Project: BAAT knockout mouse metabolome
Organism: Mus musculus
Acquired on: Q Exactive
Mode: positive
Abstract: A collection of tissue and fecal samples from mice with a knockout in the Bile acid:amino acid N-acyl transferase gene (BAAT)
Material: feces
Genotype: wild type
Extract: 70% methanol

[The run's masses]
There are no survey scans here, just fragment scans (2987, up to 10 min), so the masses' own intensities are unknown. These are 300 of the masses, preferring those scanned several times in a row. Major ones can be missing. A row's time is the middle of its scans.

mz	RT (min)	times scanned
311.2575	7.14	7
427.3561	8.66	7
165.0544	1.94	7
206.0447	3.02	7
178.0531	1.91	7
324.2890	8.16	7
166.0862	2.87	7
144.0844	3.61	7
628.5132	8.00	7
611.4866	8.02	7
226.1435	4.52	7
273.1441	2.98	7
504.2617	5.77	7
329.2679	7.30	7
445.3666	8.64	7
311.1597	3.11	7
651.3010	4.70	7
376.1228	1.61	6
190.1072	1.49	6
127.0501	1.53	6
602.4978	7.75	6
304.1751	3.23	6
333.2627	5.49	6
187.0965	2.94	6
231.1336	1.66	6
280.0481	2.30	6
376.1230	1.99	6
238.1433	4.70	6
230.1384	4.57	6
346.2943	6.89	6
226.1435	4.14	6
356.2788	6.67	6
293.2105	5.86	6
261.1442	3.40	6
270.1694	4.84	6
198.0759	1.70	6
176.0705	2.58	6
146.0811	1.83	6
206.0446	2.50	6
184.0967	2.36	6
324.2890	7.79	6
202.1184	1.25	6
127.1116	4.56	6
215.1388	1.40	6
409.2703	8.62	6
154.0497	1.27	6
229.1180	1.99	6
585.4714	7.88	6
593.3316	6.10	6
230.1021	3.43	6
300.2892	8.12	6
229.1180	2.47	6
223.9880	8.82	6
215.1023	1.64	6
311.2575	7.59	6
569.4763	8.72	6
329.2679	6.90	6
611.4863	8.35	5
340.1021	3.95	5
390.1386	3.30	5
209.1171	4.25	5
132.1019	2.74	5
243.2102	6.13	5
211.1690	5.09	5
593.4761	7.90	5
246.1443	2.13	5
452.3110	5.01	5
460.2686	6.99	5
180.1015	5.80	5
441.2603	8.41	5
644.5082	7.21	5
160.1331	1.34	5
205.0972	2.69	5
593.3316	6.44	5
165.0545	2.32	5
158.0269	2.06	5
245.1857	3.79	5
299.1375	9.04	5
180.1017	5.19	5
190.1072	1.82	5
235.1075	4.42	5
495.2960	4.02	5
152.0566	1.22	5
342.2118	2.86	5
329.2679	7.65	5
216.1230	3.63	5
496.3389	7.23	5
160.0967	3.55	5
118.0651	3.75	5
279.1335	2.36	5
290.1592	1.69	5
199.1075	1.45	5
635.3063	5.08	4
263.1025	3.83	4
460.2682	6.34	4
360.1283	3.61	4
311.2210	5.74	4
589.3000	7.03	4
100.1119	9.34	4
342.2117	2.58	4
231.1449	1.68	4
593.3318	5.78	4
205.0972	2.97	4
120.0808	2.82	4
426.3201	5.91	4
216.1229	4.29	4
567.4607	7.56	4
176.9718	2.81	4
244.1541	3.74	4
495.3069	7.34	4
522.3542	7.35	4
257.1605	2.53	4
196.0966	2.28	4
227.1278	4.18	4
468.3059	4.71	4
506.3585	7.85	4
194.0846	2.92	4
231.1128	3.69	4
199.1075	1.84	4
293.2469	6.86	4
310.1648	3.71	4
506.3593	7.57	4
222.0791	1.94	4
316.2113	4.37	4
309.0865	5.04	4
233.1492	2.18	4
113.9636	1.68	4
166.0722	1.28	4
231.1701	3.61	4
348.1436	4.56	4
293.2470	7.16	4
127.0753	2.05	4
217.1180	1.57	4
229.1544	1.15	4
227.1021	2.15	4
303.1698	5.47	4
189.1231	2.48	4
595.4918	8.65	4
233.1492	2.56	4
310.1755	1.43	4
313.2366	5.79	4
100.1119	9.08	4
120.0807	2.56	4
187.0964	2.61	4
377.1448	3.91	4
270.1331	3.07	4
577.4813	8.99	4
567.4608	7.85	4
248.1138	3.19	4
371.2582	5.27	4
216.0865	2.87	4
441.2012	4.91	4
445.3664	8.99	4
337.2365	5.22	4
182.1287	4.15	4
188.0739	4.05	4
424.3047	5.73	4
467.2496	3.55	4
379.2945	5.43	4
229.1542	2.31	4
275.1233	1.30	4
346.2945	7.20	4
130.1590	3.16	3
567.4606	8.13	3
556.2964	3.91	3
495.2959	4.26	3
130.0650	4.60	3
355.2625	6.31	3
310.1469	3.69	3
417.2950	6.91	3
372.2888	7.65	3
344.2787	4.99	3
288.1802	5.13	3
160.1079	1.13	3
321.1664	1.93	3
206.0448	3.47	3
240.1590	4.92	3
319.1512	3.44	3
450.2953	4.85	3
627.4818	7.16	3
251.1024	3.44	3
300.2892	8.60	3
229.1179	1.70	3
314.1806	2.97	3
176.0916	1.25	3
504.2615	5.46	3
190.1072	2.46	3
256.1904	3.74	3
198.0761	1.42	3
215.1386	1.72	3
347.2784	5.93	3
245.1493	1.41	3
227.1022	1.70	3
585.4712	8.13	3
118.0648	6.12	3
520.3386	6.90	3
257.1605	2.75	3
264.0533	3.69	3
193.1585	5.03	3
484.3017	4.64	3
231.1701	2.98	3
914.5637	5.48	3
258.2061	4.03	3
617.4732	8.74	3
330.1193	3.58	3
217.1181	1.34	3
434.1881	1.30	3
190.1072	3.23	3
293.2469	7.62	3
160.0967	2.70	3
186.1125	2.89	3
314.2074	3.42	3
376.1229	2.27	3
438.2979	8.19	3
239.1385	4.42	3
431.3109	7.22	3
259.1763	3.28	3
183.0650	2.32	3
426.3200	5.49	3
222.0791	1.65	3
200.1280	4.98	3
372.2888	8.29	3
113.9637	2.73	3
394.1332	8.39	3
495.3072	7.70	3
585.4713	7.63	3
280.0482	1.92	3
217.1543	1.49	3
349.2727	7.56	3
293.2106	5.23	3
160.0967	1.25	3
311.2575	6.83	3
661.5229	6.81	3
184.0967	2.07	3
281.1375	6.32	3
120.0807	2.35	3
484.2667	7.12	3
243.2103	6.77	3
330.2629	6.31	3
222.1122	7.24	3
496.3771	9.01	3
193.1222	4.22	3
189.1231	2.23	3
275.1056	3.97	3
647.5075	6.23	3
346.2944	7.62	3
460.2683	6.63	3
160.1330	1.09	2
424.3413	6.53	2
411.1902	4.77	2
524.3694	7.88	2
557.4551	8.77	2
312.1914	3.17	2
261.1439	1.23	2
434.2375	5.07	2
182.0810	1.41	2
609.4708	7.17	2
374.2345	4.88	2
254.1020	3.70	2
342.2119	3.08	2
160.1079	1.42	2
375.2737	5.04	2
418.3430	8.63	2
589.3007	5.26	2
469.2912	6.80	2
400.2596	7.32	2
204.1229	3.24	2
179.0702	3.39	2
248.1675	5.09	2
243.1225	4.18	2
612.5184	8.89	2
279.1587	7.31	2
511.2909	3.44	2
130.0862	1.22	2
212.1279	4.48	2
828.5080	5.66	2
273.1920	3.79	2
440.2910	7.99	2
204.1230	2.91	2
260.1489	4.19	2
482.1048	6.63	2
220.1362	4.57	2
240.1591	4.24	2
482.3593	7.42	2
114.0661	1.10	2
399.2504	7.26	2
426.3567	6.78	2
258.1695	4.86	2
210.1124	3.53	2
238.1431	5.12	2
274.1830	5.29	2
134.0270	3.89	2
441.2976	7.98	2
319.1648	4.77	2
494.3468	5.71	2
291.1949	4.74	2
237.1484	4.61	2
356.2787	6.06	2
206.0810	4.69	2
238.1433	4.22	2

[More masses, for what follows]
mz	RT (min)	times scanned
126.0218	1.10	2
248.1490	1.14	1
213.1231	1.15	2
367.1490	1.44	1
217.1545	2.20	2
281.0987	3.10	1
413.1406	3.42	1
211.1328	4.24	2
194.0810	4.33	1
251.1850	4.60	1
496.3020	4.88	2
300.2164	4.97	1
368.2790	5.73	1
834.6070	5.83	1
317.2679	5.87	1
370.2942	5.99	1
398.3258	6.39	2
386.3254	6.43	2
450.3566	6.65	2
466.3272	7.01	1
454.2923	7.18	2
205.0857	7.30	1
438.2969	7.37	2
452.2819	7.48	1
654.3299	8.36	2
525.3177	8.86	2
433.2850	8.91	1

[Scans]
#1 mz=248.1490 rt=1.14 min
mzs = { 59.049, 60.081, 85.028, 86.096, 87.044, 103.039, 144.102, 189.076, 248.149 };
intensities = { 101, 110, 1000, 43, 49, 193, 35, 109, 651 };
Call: Lipid: CAR 4:0;O (C11H21NO5, [M+H]+).
Peaks: 59.049: C3H7O+; 60.081: C3H10N+; 85.028: C4H5O2+; 86.096: C5H12N+; 87.044: C4H7O2+; 103.039: C4H7O3+; 189.076: C8H13O5+ (C3H9N lost); 248.149: precursor

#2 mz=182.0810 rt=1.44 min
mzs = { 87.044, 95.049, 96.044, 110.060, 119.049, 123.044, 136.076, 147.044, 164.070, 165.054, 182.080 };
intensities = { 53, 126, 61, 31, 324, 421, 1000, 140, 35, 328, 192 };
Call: Neutral formula C9H11NO3 ([M+H]+); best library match Tyrosine, SMILES c1(O)ccc(CC(N)C(=O)O)cc1. No standard was run, so an isomer is possible.
Peaks: 95.049: C6H7O+ (C3H5NO2 lost); 119.049: C8H7O+ (CH5NO2 lost); 123.044: C7H7O2+ (C2H5NO lost); 136.076: C8H10NO+ (CH2O2 lost); 147.044: C9H7O2+ (H2O + NH3 lost); 165.054: C9H9O3+ (NH3 lost); 182.080: precursor

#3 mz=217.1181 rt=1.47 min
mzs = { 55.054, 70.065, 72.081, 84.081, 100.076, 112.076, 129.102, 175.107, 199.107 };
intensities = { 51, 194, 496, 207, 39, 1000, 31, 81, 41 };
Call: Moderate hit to 2,5-Bis(acetylamino)pentanoic acid, CC(=O)NCCCC(NC(C)=O)C(=O)O; C9H16N2O4 as [M+H]+. The formula is firmer than the structure.
Peaks: 70.065: C4H8N+; 72.081: C4H10N+; 84.081: C5H10N+; 112.076: C6H10NO+; 129.102: C6H13N2O+ (C3H4O3 lost); 175.107: C7H15N2O3+ (C2H2O lost); 199.107: C9H15N2O3+ (H2O lost)

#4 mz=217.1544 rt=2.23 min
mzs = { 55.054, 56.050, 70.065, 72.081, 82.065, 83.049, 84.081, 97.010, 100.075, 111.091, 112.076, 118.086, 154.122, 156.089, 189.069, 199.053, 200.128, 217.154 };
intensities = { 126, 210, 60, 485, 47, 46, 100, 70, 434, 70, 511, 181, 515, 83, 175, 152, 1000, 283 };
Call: [M+H]+ of C10H20N2O3; best candidate, uncertain: 2-(5-aminopentanoylamino)-3-methylbutanoic acid, CC(C)C(NC(=O)CCCCN)C(=O)O.
Peaks: 55.054: C4H7+; 56.050: C3H6N+; 70.065: C4H8N+; 72.081: C4H10N+; 82.065: C5H8N+; 83.049: C5H7O+; 84.081: C5H10N+; 100.075: C5H10NO+; 111.091: C6H11N2+; 112.076: C6H10NO+; 118.086: C5H12NO2+ (C5H9NO lost); 154.122: C9H16NO+ (CH5NO2 lost); 200.128: C10H18NO3+ (NH3 lost); 217.154: precursor
Candidates for C10H20N2O3 [M+H]+, with the chance of each: 2-(5-aminopentanoylamino)-3-methylbutanoic acid, CC(C)C(NC(=O)CCCCN)C(=O)O 0.60; 2-(5-aminopentanoylamino)pentanoic acid, CCCC(NC(=O)CCCCN)C(=O)O 0.05; not listed 0.35

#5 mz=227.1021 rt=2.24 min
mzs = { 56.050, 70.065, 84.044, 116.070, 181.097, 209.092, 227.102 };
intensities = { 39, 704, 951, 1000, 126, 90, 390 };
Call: [M+H]+, C10H14N2O4, O=C1CCC(C(=O)N2CCCC2C(=O)O)N1, PyroGlu-Pro [level 2].
Peaks: 56.050: C3H6N+; 70.065: C4H8N+ pyrrolinium (proline/pyrrolidine immonium); 84.044: C4H6NO+ (piece *C1CCC(=O)N1); 116.070: C5H10NO2+; 181.097: C9H13N2O2+ (CH2O2 lost); 209.092: C10H13N2O3+ (H2O lost); 227.102: precursor

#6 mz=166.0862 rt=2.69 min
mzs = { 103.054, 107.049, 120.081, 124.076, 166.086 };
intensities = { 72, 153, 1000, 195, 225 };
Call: Level 2: Phenylalanine | C9H11NO2 | [M+H]+ | OC(=O)C(N)Cc1ccccc1 A positional isomer or stereoisomer could give the same spectrum.
Peaks: 103.054: C8H7+ (CH5NO2 lost); 107.049: C7H7O+ (C2H5NO lost); 120.081: C8H10N+ (CH2O2 lost); 166.086: precursor

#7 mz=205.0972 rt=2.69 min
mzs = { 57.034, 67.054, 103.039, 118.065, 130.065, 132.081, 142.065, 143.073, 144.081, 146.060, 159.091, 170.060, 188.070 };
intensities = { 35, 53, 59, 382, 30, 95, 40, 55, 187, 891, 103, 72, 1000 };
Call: Neutral formula C11H12N2O2 ([M+H]+); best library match Tryptophan, SMILES c1(CC(N)C(=O)O)c[nH]c2ccccc12. No standard was run, so an isomer is possible.
Peaks: 118.065: C8H8N+ (piece *c1c[nH]c2ccccc12); 130.065: C9H8N+ indolylmethyl (quinolinium); 132.081: C9H10N+ (piece *Cc1c[nH]c2ccccc12); 142.065: C10H8N+ (CH5NO2 lost); 144.081: C10H10N+ (CH3NO2 lost); 146.060: C9H8NO+ (C2H5NO lost); 159.091: C10H11N2+ tryptophan immonium; 170.060: C11H8NO+ (H2O + NH3 lost); 188.070: C11H10NO2+ (NH3 lost)

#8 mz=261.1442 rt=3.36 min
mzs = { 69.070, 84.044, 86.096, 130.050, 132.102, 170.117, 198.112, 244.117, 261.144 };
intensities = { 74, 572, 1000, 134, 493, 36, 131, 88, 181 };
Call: [M+H]+ of gamma-Glutamylleucine (C11H20N2O5); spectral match. CC(C)CC(NC(=O)CCC(N)C(=O)O)C(=O)O A positional isomer or stereoisomer could give the same spectrum.
Peaks: 84.044: C4H6NO+; 86.096: C5H12N+; 130.050: C5H8NO3+; 132.102: C6H14NO2+; 170.117: C9H16NO2+ (C2H5NO3 lost); 198.112: C10H16NO3+ (CH5NO2 lost); 244.117: C11H18NO5+ (NH3 lost); 261.144: precursor

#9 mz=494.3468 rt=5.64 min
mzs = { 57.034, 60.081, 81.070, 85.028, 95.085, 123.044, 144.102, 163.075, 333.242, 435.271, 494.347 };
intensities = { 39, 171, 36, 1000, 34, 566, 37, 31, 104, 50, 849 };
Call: Fragments are those of a acylcarnitine. Mass fits CAR 21:4;O2, C28H47NO6, as [M+H]+. Only the carbons, unsaturation and extra oxygens of the chain are known.
Peaks: 60.081: C3H10N+; 85.028: C4H5O2+; 123.044: C7H7O2+; 333.242: C21H33O3+; 494.347: precursor

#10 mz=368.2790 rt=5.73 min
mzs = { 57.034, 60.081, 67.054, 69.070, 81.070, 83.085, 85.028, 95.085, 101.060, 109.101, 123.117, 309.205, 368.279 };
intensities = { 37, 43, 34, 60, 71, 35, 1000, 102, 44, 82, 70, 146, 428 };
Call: Fragments are those of a acylcarnitine. Mass fits CAR 14:2, C21H37NO4, as [M+H]+.
Peaks: 60.081: C3H10N+; 69.070: C5H9+; 81.070: C6H9+; 85.028: C4H5O2+; 95.085: C7H11+; 101.060: C5H9O2+; 109.101: C8H13+; 123.117: C9H15+; 309.205: C18H29O4+ (C3H9N lost); 368.279: precursor

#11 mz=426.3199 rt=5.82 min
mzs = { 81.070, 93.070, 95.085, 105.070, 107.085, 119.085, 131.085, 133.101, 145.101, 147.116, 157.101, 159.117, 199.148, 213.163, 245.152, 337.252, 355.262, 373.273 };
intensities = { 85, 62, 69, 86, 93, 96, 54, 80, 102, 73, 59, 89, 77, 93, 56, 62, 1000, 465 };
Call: C24H40O5, seen as [M+NH4]+. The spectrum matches cholic acid, C1CC2(C)C(CC1O)CC(O)C1C2CC(O)C2(C)C(C(C)CCC(=O)O)CCC12 (MSI level 2).
Peaks: 81.070: C6H9+; 93.070: C7H9+; 95.085: C7H11+; 105.070: C8H9+; 107.085: C8H11+; 119.085: C9H11+; 131.085: C10H11+; 133.101: C10H13+; 145.101: C11H13+; 147.116: C11H15+; 157.101: C12H13+; 159.117: C12H15+; 199.148: C15H19+; 213.163: C16H21+; 337.252: C24H33O+; 355.262: C24H35O2+; 373.273: C24H37O3+ (2 H2O + NH3 lost)

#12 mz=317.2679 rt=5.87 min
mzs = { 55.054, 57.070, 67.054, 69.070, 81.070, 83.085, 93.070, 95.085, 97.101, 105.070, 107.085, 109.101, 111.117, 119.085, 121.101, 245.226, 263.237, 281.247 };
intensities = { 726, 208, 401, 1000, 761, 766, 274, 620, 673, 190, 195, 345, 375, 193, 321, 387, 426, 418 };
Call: Tentative: 9,10-Dihydroxystearic acid (C18H36O4, [M+H]+), CCCCCCCCC(O)C(O)CCCCCCCC(=O)O, or a close isomer. Chain isomers are possible.
Peaks: 55.054: C4H7+; 57.070: C4H9+; 67.054: C5H7+; 69.070: C5H9+; 81.070: C6H9+; 83.085: C6H11+; 95.085: C7H11+; 97.101: C7H13+; 109.101: C8H13+; 263.237: C18H31O+ (3 H2O lost)

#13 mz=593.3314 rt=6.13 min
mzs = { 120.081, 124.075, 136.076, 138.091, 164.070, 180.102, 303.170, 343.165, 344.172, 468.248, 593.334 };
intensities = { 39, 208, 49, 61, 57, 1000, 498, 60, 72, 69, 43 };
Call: [M+H]+ of C33H44N4O6, probably Urobilinogen, CCC1=C(C)C(Cc2[nH]c(Cc3[nH]c(CC4NC(=O)C(C)=C4CC)c(C)c3CCC(=O)O)c(CCC(=O)O)c2C)NC1=O.
Peaks: 124.075: C7H10NO+; 136.076: C8H10NO+; 138.091: C8H12NO+; 164.070: C9H10NO2+; 180.102: C10H14NO2+; 303.170: C17H23N2O3+; 343.165: C19H23N2O4+; 468.248: C26H34N3O5+; 593.334: precursor
Candidates for C33H44N4O6 [M+H]+, with the chance of each: Urobilinogen, CCC1=C(C)C(Cc2[nH]c(Cc3[nH]c(CC4NC(=O)C(C)=C4CC)c(C)c3CCC(=O)O)c(CCC(=O)O)c2C)NC1=O 0.71; CCC1=C(C)C(Cc2[nH]c(Cc3[nH]c(CC4NC(=O)C(CC)=C4C)c(C)c3CCC(=O)O)c(CCC(=O)O)c2C)NC1=O 0.06; not listed 0.23

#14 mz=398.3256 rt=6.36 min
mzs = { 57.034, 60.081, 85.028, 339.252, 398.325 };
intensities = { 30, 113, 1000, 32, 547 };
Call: [M+H]+ of CAR 16:1, C23H43NO4 (rule-based lipid annotation).
Peaks: 60.081: C3H10N+; 85.028: C4H5O2+; 398.325: precursor

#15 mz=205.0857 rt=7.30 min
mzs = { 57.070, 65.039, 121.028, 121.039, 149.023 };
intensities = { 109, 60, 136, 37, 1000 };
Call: [M+H-H2O]+ of C12H14O4, probably Monobutyl phthalate, CCCCOC(=O)c1ccccc1C(=O)O.
Peaks: 57.070: C4H9+ (piece *CCCC); 65.039: C5H5+; 121.028: C7H5O2+ (piece *c1ccccc1C(=O)O); 149.023: C8H5O3+ (piece *C(=O)c1ccccc1C(=O)O)
Candidates for C12H14O4 [M+H-H2O]+, with the chance of each: Monobutyl phthalate, CCCCOC(=O)c1ccccc1C(=O)O 0.70; not listed 0.30

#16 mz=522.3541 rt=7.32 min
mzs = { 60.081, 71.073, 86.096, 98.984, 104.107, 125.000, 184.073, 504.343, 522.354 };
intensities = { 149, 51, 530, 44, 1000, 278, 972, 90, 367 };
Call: [M+H]+ of LPC 18:1, C26H52NO7P (rule-based lipid annotation). Double-bond position and branching are not determined.
Peaks: 60.081: C3H10N+; 86.096: C5H12N+; 98.984: H4O4P+; 104.107: C5H14NO+; 125.000: C2H6O4P+; 184.073: C5H15NO4P+; 504.343: C26H51NO6P+ (H2O lost); 522.354: precursor

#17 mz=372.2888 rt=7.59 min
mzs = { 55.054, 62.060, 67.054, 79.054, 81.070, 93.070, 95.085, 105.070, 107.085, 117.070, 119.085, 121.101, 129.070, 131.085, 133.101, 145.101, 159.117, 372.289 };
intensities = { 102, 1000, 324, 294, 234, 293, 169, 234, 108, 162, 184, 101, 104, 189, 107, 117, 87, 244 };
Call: Fragments are those of a N-acylethanolamine. Mass fits NAE 22:6, C24H37NO2, as [M+H]+. The chain is known only by its carbons and double bonds.
Peaks: 55.054: C4H7+; 62.060: C2H8NO+; 67.054: C5H7+; 79.054: C6H7+; 81.070: C6H9+; 93.070: C7H9+; 95.085: C7H11+; 105.070: C8H9+; 107.085: C8H11+; 117.070: C9H9+; 119.085: C9H11+; 121.101: C9H13+; 129.070: C10H9+; 131.085: C10H11+; 133.101: C10H13+; 145.101: C11H13+; 159.117: C12H15+; 372.289: precursor

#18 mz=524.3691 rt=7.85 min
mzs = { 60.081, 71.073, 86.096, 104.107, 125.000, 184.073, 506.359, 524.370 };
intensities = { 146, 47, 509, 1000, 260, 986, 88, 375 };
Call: LPC 18:0, C26H54NO7P, [M+H]+; lysophosphatidylcholine by its class-specific fragments.
Peaks: 60.081: C3H10N+; 86.096: C5H12N+; 104.107: C5H14NO+; 125.000: C2H6O4P+; 184.073: C5H15NO4P+; 506.359: C26H53NO6P+ (H2O lost); 524.370: precursor

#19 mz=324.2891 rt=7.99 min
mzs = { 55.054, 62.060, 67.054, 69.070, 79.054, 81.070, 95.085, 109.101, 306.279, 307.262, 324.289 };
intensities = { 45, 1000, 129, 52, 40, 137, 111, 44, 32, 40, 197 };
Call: [M+H]+ of NAE 18:2, C20H37NO2.
Peaks: 55.054: C4H7+; 62.060: C2H8NO+; 67.054: C5H7+; 69.070: C5H9+; 79.054: C6H7+; 81.070: C6H9+; 95.085: C7H11+; 109.101: C8H13+; 324.289: precursor

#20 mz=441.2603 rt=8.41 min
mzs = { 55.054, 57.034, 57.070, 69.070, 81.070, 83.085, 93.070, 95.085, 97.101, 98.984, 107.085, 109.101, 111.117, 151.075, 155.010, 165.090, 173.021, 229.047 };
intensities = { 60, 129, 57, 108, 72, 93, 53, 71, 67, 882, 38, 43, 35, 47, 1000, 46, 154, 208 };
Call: Tentatively the lipid LPG O-14:1 (C20H41O8P, [M+H]+).
Peaks: 55.054: C4H7+; 57.034: C3H5O+; 57.070: C4H9+; 69.070: C5H9+; 81.070: C6H9+; 83.085: C6H11+; 93.070: C7H9+; 95.085: C7H11+; 97.101: C7H13+; 98.984: H4O4P+; 109.101: C8H13+; 151.075: C9H11O2+; 155.010: C3H8O5P+; 165.090: C10H13O2+; 173.021: C3H10O6P+; 229.047: C6H14O7P+

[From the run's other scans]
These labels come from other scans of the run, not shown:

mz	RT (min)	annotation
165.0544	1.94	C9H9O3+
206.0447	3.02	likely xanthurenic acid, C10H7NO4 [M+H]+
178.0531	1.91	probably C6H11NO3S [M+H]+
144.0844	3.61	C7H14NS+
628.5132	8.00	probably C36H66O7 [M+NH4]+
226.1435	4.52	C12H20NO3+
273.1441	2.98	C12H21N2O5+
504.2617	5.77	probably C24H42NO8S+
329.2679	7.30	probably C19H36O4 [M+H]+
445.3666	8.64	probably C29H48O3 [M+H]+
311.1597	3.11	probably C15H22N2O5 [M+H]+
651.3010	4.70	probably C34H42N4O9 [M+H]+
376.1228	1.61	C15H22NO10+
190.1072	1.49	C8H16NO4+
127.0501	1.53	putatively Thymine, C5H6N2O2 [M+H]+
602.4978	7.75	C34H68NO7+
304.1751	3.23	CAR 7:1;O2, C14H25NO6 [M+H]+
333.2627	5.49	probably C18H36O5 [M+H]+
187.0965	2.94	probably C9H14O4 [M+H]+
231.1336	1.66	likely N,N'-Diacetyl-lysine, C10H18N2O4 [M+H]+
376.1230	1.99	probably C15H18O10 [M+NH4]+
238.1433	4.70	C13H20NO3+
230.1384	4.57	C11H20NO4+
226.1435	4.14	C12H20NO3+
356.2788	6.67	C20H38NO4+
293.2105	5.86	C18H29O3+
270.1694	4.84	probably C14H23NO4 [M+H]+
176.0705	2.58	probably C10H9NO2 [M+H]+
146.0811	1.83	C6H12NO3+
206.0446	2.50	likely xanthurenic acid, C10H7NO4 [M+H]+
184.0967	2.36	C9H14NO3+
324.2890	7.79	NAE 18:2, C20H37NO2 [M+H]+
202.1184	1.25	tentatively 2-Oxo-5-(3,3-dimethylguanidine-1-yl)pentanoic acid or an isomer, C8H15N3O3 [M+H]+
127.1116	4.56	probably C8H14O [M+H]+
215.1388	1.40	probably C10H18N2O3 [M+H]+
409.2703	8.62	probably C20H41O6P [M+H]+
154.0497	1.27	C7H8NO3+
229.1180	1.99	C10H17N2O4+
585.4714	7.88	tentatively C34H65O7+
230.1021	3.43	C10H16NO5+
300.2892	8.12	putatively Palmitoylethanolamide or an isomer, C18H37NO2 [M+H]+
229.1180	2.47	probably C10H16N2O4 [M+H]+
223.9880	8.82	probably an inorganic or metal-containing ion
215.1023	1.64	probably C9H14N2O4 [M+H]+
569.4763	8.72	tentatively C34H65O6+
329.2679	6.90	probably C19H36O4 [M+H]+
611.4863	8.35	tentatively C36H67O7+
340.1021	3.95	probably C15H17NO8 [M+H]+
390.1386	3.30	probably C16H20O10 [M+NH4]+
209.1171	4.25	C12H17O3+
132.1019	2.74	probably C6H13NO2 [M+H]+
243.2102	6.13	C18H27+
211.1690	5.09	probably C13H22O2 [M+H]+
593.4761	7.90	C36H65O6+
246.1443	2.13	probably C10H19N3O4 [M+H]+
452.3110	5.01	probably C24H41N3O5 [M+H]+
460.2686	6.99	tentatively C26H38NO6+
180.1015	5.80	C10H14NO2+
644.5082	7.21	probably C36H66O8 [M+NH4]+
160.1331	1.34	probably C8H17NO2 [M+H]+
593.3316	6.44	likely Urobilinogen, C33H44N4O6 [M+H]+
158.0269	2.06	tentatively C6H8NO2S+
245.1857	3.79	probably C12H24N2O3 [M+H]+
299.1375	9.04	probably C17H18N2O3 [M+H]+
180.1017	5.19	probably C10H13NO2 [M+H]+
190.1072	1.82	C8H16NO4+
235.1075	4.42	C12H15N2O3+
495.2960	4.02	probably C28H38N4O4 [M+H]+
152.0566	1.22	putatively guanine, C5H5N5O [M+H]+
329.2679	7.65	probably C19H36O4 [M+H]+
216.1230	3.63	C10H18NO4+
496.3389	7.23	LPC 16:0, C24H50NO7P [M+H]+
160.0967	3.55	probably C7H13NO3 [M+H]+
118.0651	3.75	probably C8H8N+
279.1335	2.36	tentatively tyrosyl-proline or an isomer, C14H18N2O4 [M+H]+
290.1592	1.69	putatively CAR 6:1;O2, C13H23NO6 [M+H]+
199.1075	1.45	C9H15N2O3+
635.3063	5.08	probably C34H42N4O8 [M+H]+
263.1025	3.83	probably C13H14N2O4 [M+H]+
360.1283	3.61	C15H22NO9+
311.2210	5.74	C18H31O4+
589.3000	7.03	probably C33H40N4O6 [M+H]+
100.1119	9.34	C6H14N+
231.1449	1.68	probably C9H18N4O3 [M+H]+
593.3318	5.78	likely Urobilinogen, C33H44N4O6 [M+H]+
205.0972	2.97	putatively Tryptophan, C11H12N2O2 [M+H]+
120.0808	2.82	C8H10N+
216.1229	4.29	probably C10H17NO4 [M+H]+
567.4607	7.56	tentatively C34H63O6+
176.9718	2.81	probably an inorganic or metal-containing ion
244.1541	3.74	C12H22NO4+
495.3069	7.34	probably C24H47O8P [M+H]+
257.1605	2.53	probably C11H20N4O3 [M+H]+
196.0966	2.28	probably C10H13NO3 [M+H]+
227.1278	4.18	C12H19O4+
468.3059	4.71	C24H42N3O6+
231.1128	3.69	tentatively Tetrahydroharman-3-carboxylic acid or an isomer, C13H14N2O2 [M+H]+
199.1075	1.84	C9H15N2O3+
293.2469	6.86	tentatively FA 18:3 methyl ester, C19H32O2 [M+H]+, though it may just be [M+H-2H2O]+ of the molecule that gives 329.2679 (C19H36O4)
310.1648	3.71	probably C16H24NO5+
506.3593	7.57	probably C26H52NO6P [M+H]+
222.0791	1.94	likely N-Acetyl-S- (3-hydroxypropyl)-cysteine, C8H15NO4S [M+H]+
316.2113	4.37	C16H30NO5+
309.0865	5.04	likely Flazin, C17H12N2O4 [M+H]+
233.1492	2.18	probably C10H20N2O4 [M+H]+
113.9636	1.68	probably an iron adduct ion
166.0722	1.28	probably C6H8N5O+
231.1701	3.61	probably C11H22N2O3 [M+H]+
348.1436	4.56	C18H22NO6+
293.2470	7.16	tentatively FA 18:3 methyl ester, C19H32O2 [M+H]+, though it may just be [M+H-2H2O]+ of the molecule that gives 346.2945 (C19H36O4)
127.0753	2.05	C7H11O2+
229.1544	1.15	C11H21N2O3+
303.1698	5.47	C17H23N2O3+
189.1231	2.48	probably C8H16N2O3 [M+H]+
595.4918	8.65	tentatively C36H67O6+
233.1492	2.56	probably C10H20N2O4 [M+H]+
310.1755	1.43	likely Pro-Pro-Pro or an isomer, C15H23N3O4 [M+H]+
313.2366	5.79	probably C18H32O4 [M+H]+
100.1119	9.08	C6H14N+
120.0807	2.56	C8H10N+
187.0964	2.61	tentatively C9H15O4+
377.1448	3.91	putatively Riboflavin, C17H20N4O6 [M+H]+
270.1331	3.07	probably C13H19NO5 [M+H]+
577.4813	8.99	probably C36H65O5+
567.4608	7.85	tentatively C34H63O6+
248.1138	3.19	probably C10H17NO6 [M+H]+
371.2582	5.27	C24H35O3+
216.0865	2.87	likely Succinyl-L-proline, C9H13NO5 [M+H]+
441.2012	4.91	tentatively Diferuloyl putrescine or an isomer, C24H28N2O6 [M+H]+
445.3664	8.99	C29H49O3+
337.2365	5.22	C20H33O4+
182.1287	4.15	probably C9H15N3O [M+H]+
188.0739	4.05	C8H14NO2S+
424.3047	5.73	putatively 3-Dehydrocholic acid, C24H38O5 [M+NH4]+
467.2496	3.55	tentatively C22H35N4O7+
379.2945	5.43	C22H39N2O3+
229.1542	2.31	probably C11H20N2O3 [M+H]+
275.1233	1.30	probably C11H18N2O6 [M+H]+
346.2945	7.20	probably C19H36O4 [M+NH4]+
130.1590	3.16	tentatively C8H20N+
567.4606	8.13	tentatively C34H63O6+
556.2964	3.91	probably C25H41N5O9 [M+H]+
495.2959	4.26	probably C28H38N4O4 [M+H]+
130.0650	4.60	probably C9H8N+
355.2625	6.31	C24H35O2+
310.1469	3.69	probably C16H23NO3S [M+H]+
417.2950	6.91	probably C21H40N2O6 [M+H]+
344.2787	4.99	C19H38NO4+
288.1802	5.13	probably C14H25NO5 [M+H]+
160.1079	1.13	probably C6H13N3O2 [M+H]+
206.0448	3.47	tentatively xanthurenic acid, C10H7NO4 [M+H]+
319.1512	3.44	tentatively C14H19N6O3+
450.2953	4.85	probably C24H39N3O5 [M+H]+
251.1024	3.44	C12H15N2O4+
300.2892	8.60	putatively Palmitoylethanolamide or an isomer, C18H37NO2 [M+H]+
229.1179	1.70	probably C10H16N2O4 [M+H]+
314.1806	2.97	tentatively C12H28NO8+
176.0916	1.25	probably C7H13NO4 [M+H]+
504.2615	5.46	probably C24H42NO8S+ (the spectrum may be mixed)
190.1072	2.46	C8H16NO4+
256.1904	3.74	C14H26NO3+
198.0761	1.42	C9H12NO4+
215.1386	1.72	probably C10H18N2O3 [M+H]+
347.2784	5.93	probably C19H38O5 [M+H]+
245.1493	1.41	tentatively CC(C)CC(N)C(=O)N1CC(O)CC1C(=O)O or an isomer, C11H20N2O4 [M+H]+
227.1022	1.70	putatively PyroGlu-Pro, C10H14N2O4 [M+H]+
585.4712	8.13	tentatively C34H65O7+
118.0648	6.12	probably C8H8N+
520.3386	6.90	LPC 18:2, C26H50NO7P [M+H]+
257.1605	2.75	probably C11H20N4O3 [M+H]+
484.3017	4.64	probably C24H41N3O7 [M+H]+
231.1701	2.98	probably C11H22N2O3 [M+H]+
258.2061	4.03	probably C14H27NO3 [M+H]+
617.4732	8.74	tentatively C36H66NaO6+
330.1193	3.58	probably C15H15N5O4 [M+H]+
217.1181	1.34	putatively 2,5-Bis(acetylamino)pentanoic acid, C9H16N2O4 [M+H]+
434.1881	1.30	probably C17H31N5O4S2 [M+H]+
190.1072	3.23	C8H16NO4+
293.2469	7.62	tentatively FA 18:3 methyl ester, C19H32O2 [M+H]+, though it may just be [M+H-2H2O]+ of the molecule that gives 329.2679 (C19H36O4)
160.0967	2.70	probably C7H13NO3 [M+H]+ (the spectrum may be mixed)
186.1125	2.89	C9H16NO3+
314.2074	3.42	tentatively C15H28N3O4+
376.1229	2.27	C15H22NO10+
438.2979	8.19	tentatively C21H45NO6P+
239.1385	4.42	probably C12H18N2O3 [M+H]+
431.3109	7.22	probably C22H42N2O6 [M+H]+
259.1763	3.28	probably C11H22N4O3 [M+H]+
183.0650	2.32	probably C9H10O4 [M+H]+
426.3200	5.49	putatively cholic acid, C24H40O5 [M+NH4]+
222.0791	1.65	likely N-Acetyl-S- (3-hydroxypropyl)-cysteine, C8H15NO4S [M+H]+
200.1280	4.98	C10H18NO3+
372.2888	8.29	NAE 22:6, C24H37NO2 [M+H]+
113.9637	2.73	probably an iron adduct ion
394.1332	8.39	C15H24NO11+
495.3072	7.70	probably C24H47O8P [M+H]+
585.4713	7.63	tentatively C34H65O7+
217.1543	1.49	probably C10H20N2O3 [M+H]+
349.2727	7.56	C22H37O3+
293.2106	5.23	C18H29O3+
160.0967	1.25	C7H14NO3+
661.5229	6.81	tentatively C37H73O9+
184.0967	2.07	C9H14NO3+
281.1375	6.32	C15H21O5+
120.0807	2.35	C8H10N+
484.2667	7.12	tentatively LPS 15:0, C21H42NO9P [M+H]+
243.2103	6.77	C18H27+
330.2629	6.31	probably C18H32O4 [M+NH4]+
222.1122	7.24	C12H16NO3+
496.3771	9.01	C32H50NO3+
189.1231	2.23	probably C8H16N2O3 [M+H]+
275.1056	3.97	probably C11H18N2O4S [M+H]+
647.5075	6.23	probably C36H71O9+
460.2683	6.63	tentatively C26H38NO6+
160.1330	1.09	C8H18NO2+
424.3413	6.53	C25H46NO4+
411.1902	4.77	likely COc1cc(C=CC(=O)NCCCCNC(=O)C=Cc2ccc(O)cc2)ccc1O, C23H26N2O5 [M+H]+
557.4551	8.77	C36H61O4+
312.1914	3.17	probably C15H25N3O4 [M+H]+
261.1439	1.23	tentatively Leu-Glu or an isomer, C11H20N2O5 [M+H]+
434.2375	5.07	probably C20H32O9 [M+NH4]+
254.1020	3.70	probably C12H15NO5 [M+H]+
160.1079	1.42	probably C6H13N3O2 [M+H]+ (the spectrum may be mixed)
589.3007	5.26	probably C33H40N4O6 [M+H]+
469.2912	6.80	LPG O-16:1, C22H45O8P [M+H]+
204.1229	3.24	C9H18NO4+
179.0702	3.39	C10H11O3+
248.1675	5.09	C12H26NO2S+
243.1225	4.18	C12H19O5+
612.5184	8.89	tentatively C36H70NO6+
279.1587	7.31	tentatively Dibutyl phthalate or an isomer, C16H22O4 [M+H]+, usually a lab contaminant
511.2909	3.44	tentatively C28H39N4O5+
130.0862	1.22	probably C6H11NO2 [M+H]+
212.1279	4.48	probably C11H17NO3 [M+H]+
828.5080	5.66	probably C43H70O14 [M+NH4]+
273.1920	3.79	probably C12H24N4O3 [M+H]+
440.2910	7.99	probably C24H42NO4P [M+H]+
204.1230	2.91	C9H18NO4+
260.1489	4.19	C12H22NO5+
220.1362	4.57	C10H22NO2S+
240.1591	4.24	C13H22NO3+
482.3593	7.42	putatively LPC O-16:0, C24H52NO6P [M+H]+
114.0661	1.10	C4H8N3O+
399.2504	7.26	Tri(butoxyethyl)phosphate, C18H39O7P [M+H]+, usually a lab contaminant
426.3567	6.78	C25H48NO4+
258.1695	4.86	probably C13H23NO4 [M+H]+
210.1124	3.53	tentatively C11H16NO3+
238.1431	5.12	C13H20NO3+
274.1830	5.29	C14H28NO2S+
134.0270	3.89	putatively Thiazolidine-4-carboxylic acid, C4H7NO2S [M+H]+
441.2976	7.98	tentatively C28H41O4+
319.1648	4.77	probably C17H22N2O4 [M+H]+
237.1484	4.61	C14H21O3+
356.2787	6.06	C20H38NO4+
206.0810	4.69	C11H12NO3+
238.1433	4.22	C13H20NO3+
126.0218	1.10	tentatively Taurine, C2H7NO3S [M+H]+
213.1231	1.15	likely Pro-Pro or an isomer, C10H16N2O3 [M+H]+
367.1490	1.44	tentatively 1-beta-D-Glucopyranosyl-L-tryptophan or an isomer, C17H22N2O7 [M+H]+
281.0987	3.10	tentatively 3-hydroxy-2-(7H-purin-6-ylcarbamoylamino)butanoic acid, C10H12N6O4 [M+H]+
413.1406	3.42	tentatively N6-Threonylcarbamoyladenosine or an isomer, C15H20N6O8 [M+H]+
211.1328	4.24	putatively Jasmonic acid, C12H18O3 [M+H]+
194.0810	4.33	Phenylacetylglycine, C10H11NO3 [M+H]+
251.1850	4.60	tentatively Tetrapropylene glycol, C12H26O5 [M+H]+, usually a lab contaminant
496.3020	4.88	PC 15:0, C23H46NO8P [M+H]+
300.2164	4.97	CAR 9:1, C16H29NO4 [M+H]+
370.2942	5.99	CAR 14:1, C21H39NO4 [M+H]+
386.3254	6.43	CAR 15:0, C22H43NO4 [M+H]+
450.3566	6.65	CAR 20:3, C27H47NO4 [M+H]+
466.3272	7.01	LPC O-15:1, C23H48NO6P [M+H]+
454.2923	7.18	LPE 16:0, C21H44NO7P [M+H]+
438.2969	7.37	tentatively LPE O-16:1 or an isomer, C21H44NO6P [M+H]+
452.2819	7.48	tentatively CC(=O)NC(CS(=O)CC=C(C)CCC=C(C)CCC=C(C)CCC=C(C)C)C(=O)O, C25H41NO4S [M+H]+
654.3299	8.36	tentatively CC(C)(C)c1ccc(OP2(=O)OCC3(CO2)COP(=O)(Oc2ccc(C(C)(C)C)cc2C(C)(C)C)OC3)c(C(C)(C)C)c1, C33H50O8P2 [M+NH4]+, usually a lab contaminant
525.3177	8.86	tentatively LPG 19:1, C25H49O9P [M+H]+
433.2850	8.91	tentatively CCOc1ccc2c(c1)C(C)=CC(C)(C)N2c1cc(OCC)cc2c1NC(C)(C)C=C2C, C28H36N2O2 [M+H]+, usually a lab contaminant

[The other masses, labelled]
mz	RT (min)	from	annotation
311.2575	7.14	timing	probably [M+H-H2O]+ of the molecule that gives 346.2945 (C19H36O4)
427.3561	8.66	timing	probably [M+H-H2O]+ of the molecule that gives 445.3666 (C29H48O3)
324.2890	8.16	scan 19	NAE 18:2, C20H37NO2 [M+H]+
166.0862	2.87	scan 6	putatively Phenylalanine, C9H11NO2 [M+H]+
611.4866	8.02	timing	probably [M+H]+ of the molecule that gives 628.5132 (C36H66O7)
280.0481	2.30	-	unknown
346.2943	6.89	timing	probably [M+NH4]+ of the molecule that gives 329.2679 (C19H36O4)
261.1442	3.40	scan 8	putatively gamma-Glutamylleucine or an isomer, C11H20N2O5 [M+H]+
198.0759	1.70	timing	probably [M+H-NH3]+ of the molecule that gives 215.1023 (C9H14N2O4)
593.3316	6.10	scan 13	likely Urobilinogen, C33H44N4O6 [M+H]+
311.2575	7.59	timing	probably [M+H-H2O]+ of the molecule that gives 329.2679 (C19H36O4)
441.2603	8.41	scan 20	tentatively LPG O-14:1, C20H41O8P [M+H]+
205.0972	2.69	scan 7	putatively Tryptophan, C11H12N2O2 [M+H]+
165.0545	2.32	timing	probably [M+H-H2O]+ of the molecule that gives 183.0650 (C9H10O4)
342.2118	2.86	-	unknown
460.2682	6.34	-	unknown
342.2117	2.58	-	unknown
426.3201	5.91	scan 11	putatively cholic acid, C24H40O5 [M+NH4]+
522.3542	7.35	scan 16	LPC 18:1, C26H52NO7P [M+H]+
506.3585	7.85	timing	probably [M+H-H2O]+ of the molecule that gives 524.3694 (LPC 18:0)
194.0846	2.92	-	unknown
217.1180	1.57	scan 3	tentatively 2,5-Bis(acetylamino)pentanoic acid or an isomer, C9H16N2O4 [M+H]+
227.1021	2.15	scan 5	putatively PyroGlu-Pro, C10H14N2O4 [M+H]+
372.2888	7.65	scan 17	NAE 22:6, C24H37NO2 [M+H]+
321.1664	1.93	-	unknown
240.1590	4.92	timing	probably [M+H-H2O]+ of the molecule that gives 258.1695 (C13H23NO4)
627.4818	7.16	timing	probably [M+H]+ of the molecule that gives 644.5082 (C36H66O8)
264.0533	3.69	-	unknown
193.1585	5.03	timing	probably [M+H-H2O]+ of the molecule that gives 211.1690 (C13H22O2)
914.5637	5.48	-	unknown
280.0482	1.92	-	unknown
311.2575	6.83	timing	probably [M+H-H2O]+ of the molecule that gives 329.2679 (C19H36O4)
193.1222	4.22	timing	probably [M+H-H2O]+ of the molecule that gives 211.1328 (putatively Jasmonic acid)
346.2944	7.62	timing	probably [M+NH4]+ of the molecule that gives 329.2679 (C19H36O4)
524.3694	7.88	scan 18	LPC 18:0, C26H54NO7P [M+H]+
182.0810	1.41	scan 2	putatively Tyrosine, C9H11NO3 [M+H]+
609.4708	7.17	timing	probably [M+H-H2O]+ of the molecule that gives 644.5082 (C36H66O8)
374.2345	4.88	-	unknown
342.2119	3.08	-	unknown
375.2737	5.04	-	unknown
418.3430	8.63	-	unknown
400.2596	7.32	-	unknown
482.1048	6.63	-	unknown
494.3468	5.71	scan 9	CAR 21:4;O2, C28H47NO6 [M+H]+
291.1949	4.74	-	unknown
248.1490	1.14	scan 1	CAR 4:0;O, C11H21NO5 [M+H]+
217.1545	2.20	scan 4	tentatively 2-(5-aminopentanoylamino)-3-methylbutanoic acid, C10H20N2O3 [M+H]+
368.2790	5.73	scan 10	CAR 14:2, C21H37NO4 [M+H]+
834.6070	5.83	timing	probably [2M+NH4]+ of the molecule that gives 426.3201 (putatively cholic acid)
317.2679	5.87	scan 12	tentatively 9,10-Dihydroxystearic acid or an isomer, C18H36O4 [M+H]+
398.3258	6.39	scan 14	CAR 16:1, C23H43NO4 [M+H]+
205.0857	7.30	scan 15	likely Monobutyl phthalate, C12H14O4 [M+H-H2O]+, usually a lab contaminant

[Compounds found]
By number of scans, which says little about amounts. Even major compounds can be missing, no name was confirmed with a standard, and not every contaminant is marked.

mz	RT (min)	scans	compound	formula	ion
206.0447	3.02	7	likely xanthurenic acid	C10H7NO4	[M+H]+
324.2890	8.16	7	NAE 18:2	C20H37NO2	[M+H]+
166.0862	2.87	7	putatively Phenylalanine	C9H11NO2	[M+H]+
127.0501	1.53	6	putatively Thymine	C5H6N2O2	[M+H]+
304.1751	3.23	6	CAR 7:1;O2	C14H25NO6	[M+H]+
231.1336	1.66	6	likely N,N'-Diacetyl-lysine	C10H18N2O4	[M+H]+
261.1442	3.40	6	putatively gamma-Glutamylleucine or an isomer	C11H20N2O5	[M+H]+
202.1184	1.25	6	tentatively 2-Oxo-5-(3,3-dimethylguanidine-1-yl)pentanoic acid or an isomer	C8H15N3O3	[M+H]+
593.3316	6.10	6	likely Urobilinogen	C33H44N4O6	[M+H]+
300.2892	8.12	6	putatively Palmitoylethanolamide or an isomer	C18H37NO2	[M+H]+
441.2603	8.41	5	tentatively LPG O-14:1	C20H41O8P	[M+H]+
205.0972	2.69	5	putatively Tryptophan	C11H12N2O2	[M+H]+
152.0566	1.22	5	putatively guanine	C5H5N5O	[M+H]+
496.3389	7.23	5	LPC 16:0	C24H50NO7P	[M+H]+
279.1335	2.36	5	tentatively tyrosyl-proline or an isomer	C14H18N2O4	[M+H]+
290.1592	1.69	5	putatively CAR 6:1;O2	C13H23NO6	[M+H]+
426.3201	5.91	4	putatively cholic acid	C24H40O5	[M+NH4]+
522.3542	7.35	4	LPC 18:1	C26H52NO7P	[M+H]+
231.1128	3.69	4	tentatively Tetrahydroharman-3-carboxylic acid or an isomer	C13H14N2O2	[M+H]+
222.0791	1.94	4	likely N-Acetyl-S- (3-hydroxypropyl)-cysteine	C8H15NO4S	[M+H]+
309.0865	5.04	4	likely Flazin	C17H12N2O4	[M+H]+
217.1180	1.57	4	tentatively 2,5-Bis(acetylamino)pentanoic acid or an isomer	C9H16N2O4	[M+H]+
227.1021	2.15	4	putatively PyroGlu-Pro	C10H14N2O4	[M+H]+
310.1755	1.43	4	likely Pro-Pro-Pro or an isomer	C15H23N3O4	[M+H]+
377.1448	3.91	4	putatively Riboflavin	C17H20N4O6	[M+H]+
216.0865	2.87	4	likely Succinyl-L-proline	C9H13NO5	[M+H]+
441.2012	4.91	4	tentatively Diferuloyl putrescine or an isomer	C24H28N2O6	[M+H]+
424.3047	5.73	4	putatively 3-Dehydrocholic acid	C24H38O5	[M+NH4]+
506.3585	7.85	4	LPC 18:0	C26H54NO7P	probably [M+H-H2O]+
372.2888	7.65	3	NAE 22:6	C24H37NO2	[M+H]+
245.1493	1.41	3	tentatively CC(C)CC(N)C(=O)N1CC(O)CC1C(=O)O or an isomer	C11H20N2O4	[M+H]+
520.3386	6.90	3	LPC 18:2	C26H50NO7P	[M+H]+
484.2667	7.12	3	tentatively LPS 15:0	C21H42NO9P	[M+H]+
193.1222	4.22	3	putatively Jasmonic acid	C12H18O3	probably [M+H-H2O]+
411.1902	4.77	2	likely COc1cc(C=CC(=O)NCCCCNC(=O)C=Cc2ccc(O)cc2)ccc1O	C23H26N2O5	[M+H]+
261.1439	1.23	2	tentatively Leu-Glu or an isomer	C11H20N2O5	[M+H]+
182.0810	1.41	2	putatively Tyrosine	C9H11NO3	[M+H]+
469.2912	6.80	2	LPG O-16:1	C22H45O8P	[M+H]+
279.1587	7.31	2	tentatively Dibutyl phthalate or an isomer, usually a lab contaminant	C16H22O4	[M+H]+
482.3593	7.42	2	putatively LPC O-16:0	C24H52NO6P	[M+H]+
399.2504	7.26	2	Tri(butoxyethyl)phosphate, usually a lab contaminant	C18H39O7P	[M+H]+
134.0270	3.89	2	putatively Thiazolidine-4-carboxylic acid	C4H7NO2S	[M+H]+
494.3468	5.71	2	CAR 21:4;O2	C28H47NO6	[M+H]+
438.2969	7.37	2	tentatively LPE O-16:1 or an isomer	C21H44NO6P	[M+H]+
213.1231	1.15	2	likely Pro-Pro or an isomer	C10H16N2O3	[M+H]+
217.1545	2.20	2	tentatively 2-(5-aminopentanoylamino)-3-methylbutanoic acid	C10H20N2O3	[M+H]+
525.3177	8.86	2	tentatively LPG 19:1	C25H49O9P	[M+H]+
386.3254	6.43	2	CAR 15:0	C22H43NO4	[M+H]+
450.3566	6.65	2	CAR 20:3	C27H47NO4	[M+H]+
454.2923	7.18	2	LPE 16:0	C21H44NO7P	[M+H]+
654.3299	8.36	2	tentatively CC(C)(C)c1ccc(OP2(=O)OCC3(CO2)COP(=O)(Oc2ccc(C(C)(C)C)cc2C(C)(C)C)OC3)c(C(C)(C)C)c1, usually a lab contaminant	C33H50O8P2	[M+NH4]+
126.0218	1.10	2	tentatively Taurine	C2H7NO3S	[M+H]+
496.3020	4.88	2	PC 15:0	C23H46NO8P	[M+H]+
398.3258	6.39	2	CAR 16:1	C23H43NO4	[M+H]+
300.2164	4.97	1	CAR 9:1	C16H29NO4	[M+H]+
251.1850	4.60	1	tentatively Tetrapropylene glycol, usually a lab contaminant	C12H26O5	[M+H]+
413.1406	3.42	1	tentatively N6-Threonylcarbamoyladenosine or an isomer	C15H20N6O8	[M+H]+
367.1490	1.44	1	tentatively 1-beta-D-Glucopyranosyl-L-tryptophan or an isomer	C17H22N2O7	[M+H]+
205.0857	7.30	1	likely Monobutyl phthalate, usually a lab contaminant	C12H14O4	[M+H-H2O]+
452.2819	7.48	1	tentatively CC(=O)NC(CS(=O)CC=C(C)CCC=C(C)CCC=C(C)CCC=C(C)C)C(=O)O	C25H41NO4S	[M+H]+
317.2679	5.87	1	tentatively 9,10-Dihydroxystearic acid or an isomer	C18H36O4	[M+H]+
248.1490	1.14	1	CAR 4:0;O	C11H21NO5	[M+H]+
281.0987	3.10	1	tentatively 3-hydroxy-2-(7H-purin-6-ylcarbamoylamino)butanoic acid	C10H12N6O4	[M+H]+
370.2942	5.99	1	CAR 14:1	C21H39NO4	[M+H]+
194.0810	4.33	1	Phenylacetylglycine	C10H11NO3	[M+H]+
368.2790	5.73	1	CAR 14:2	C21H37NO4	[M+H]+
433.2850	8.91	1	tentatively CCOc1ccc2c(c1)C(C)=CC(C)(C)N2c1cc(OCC)cc2c1NC(C)(C)C=C2C, usually a lab contaminant	C28H36N2O2	[M+H]+
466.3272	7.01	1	LPC O-15:1	C23H48NO6P	[M+H]+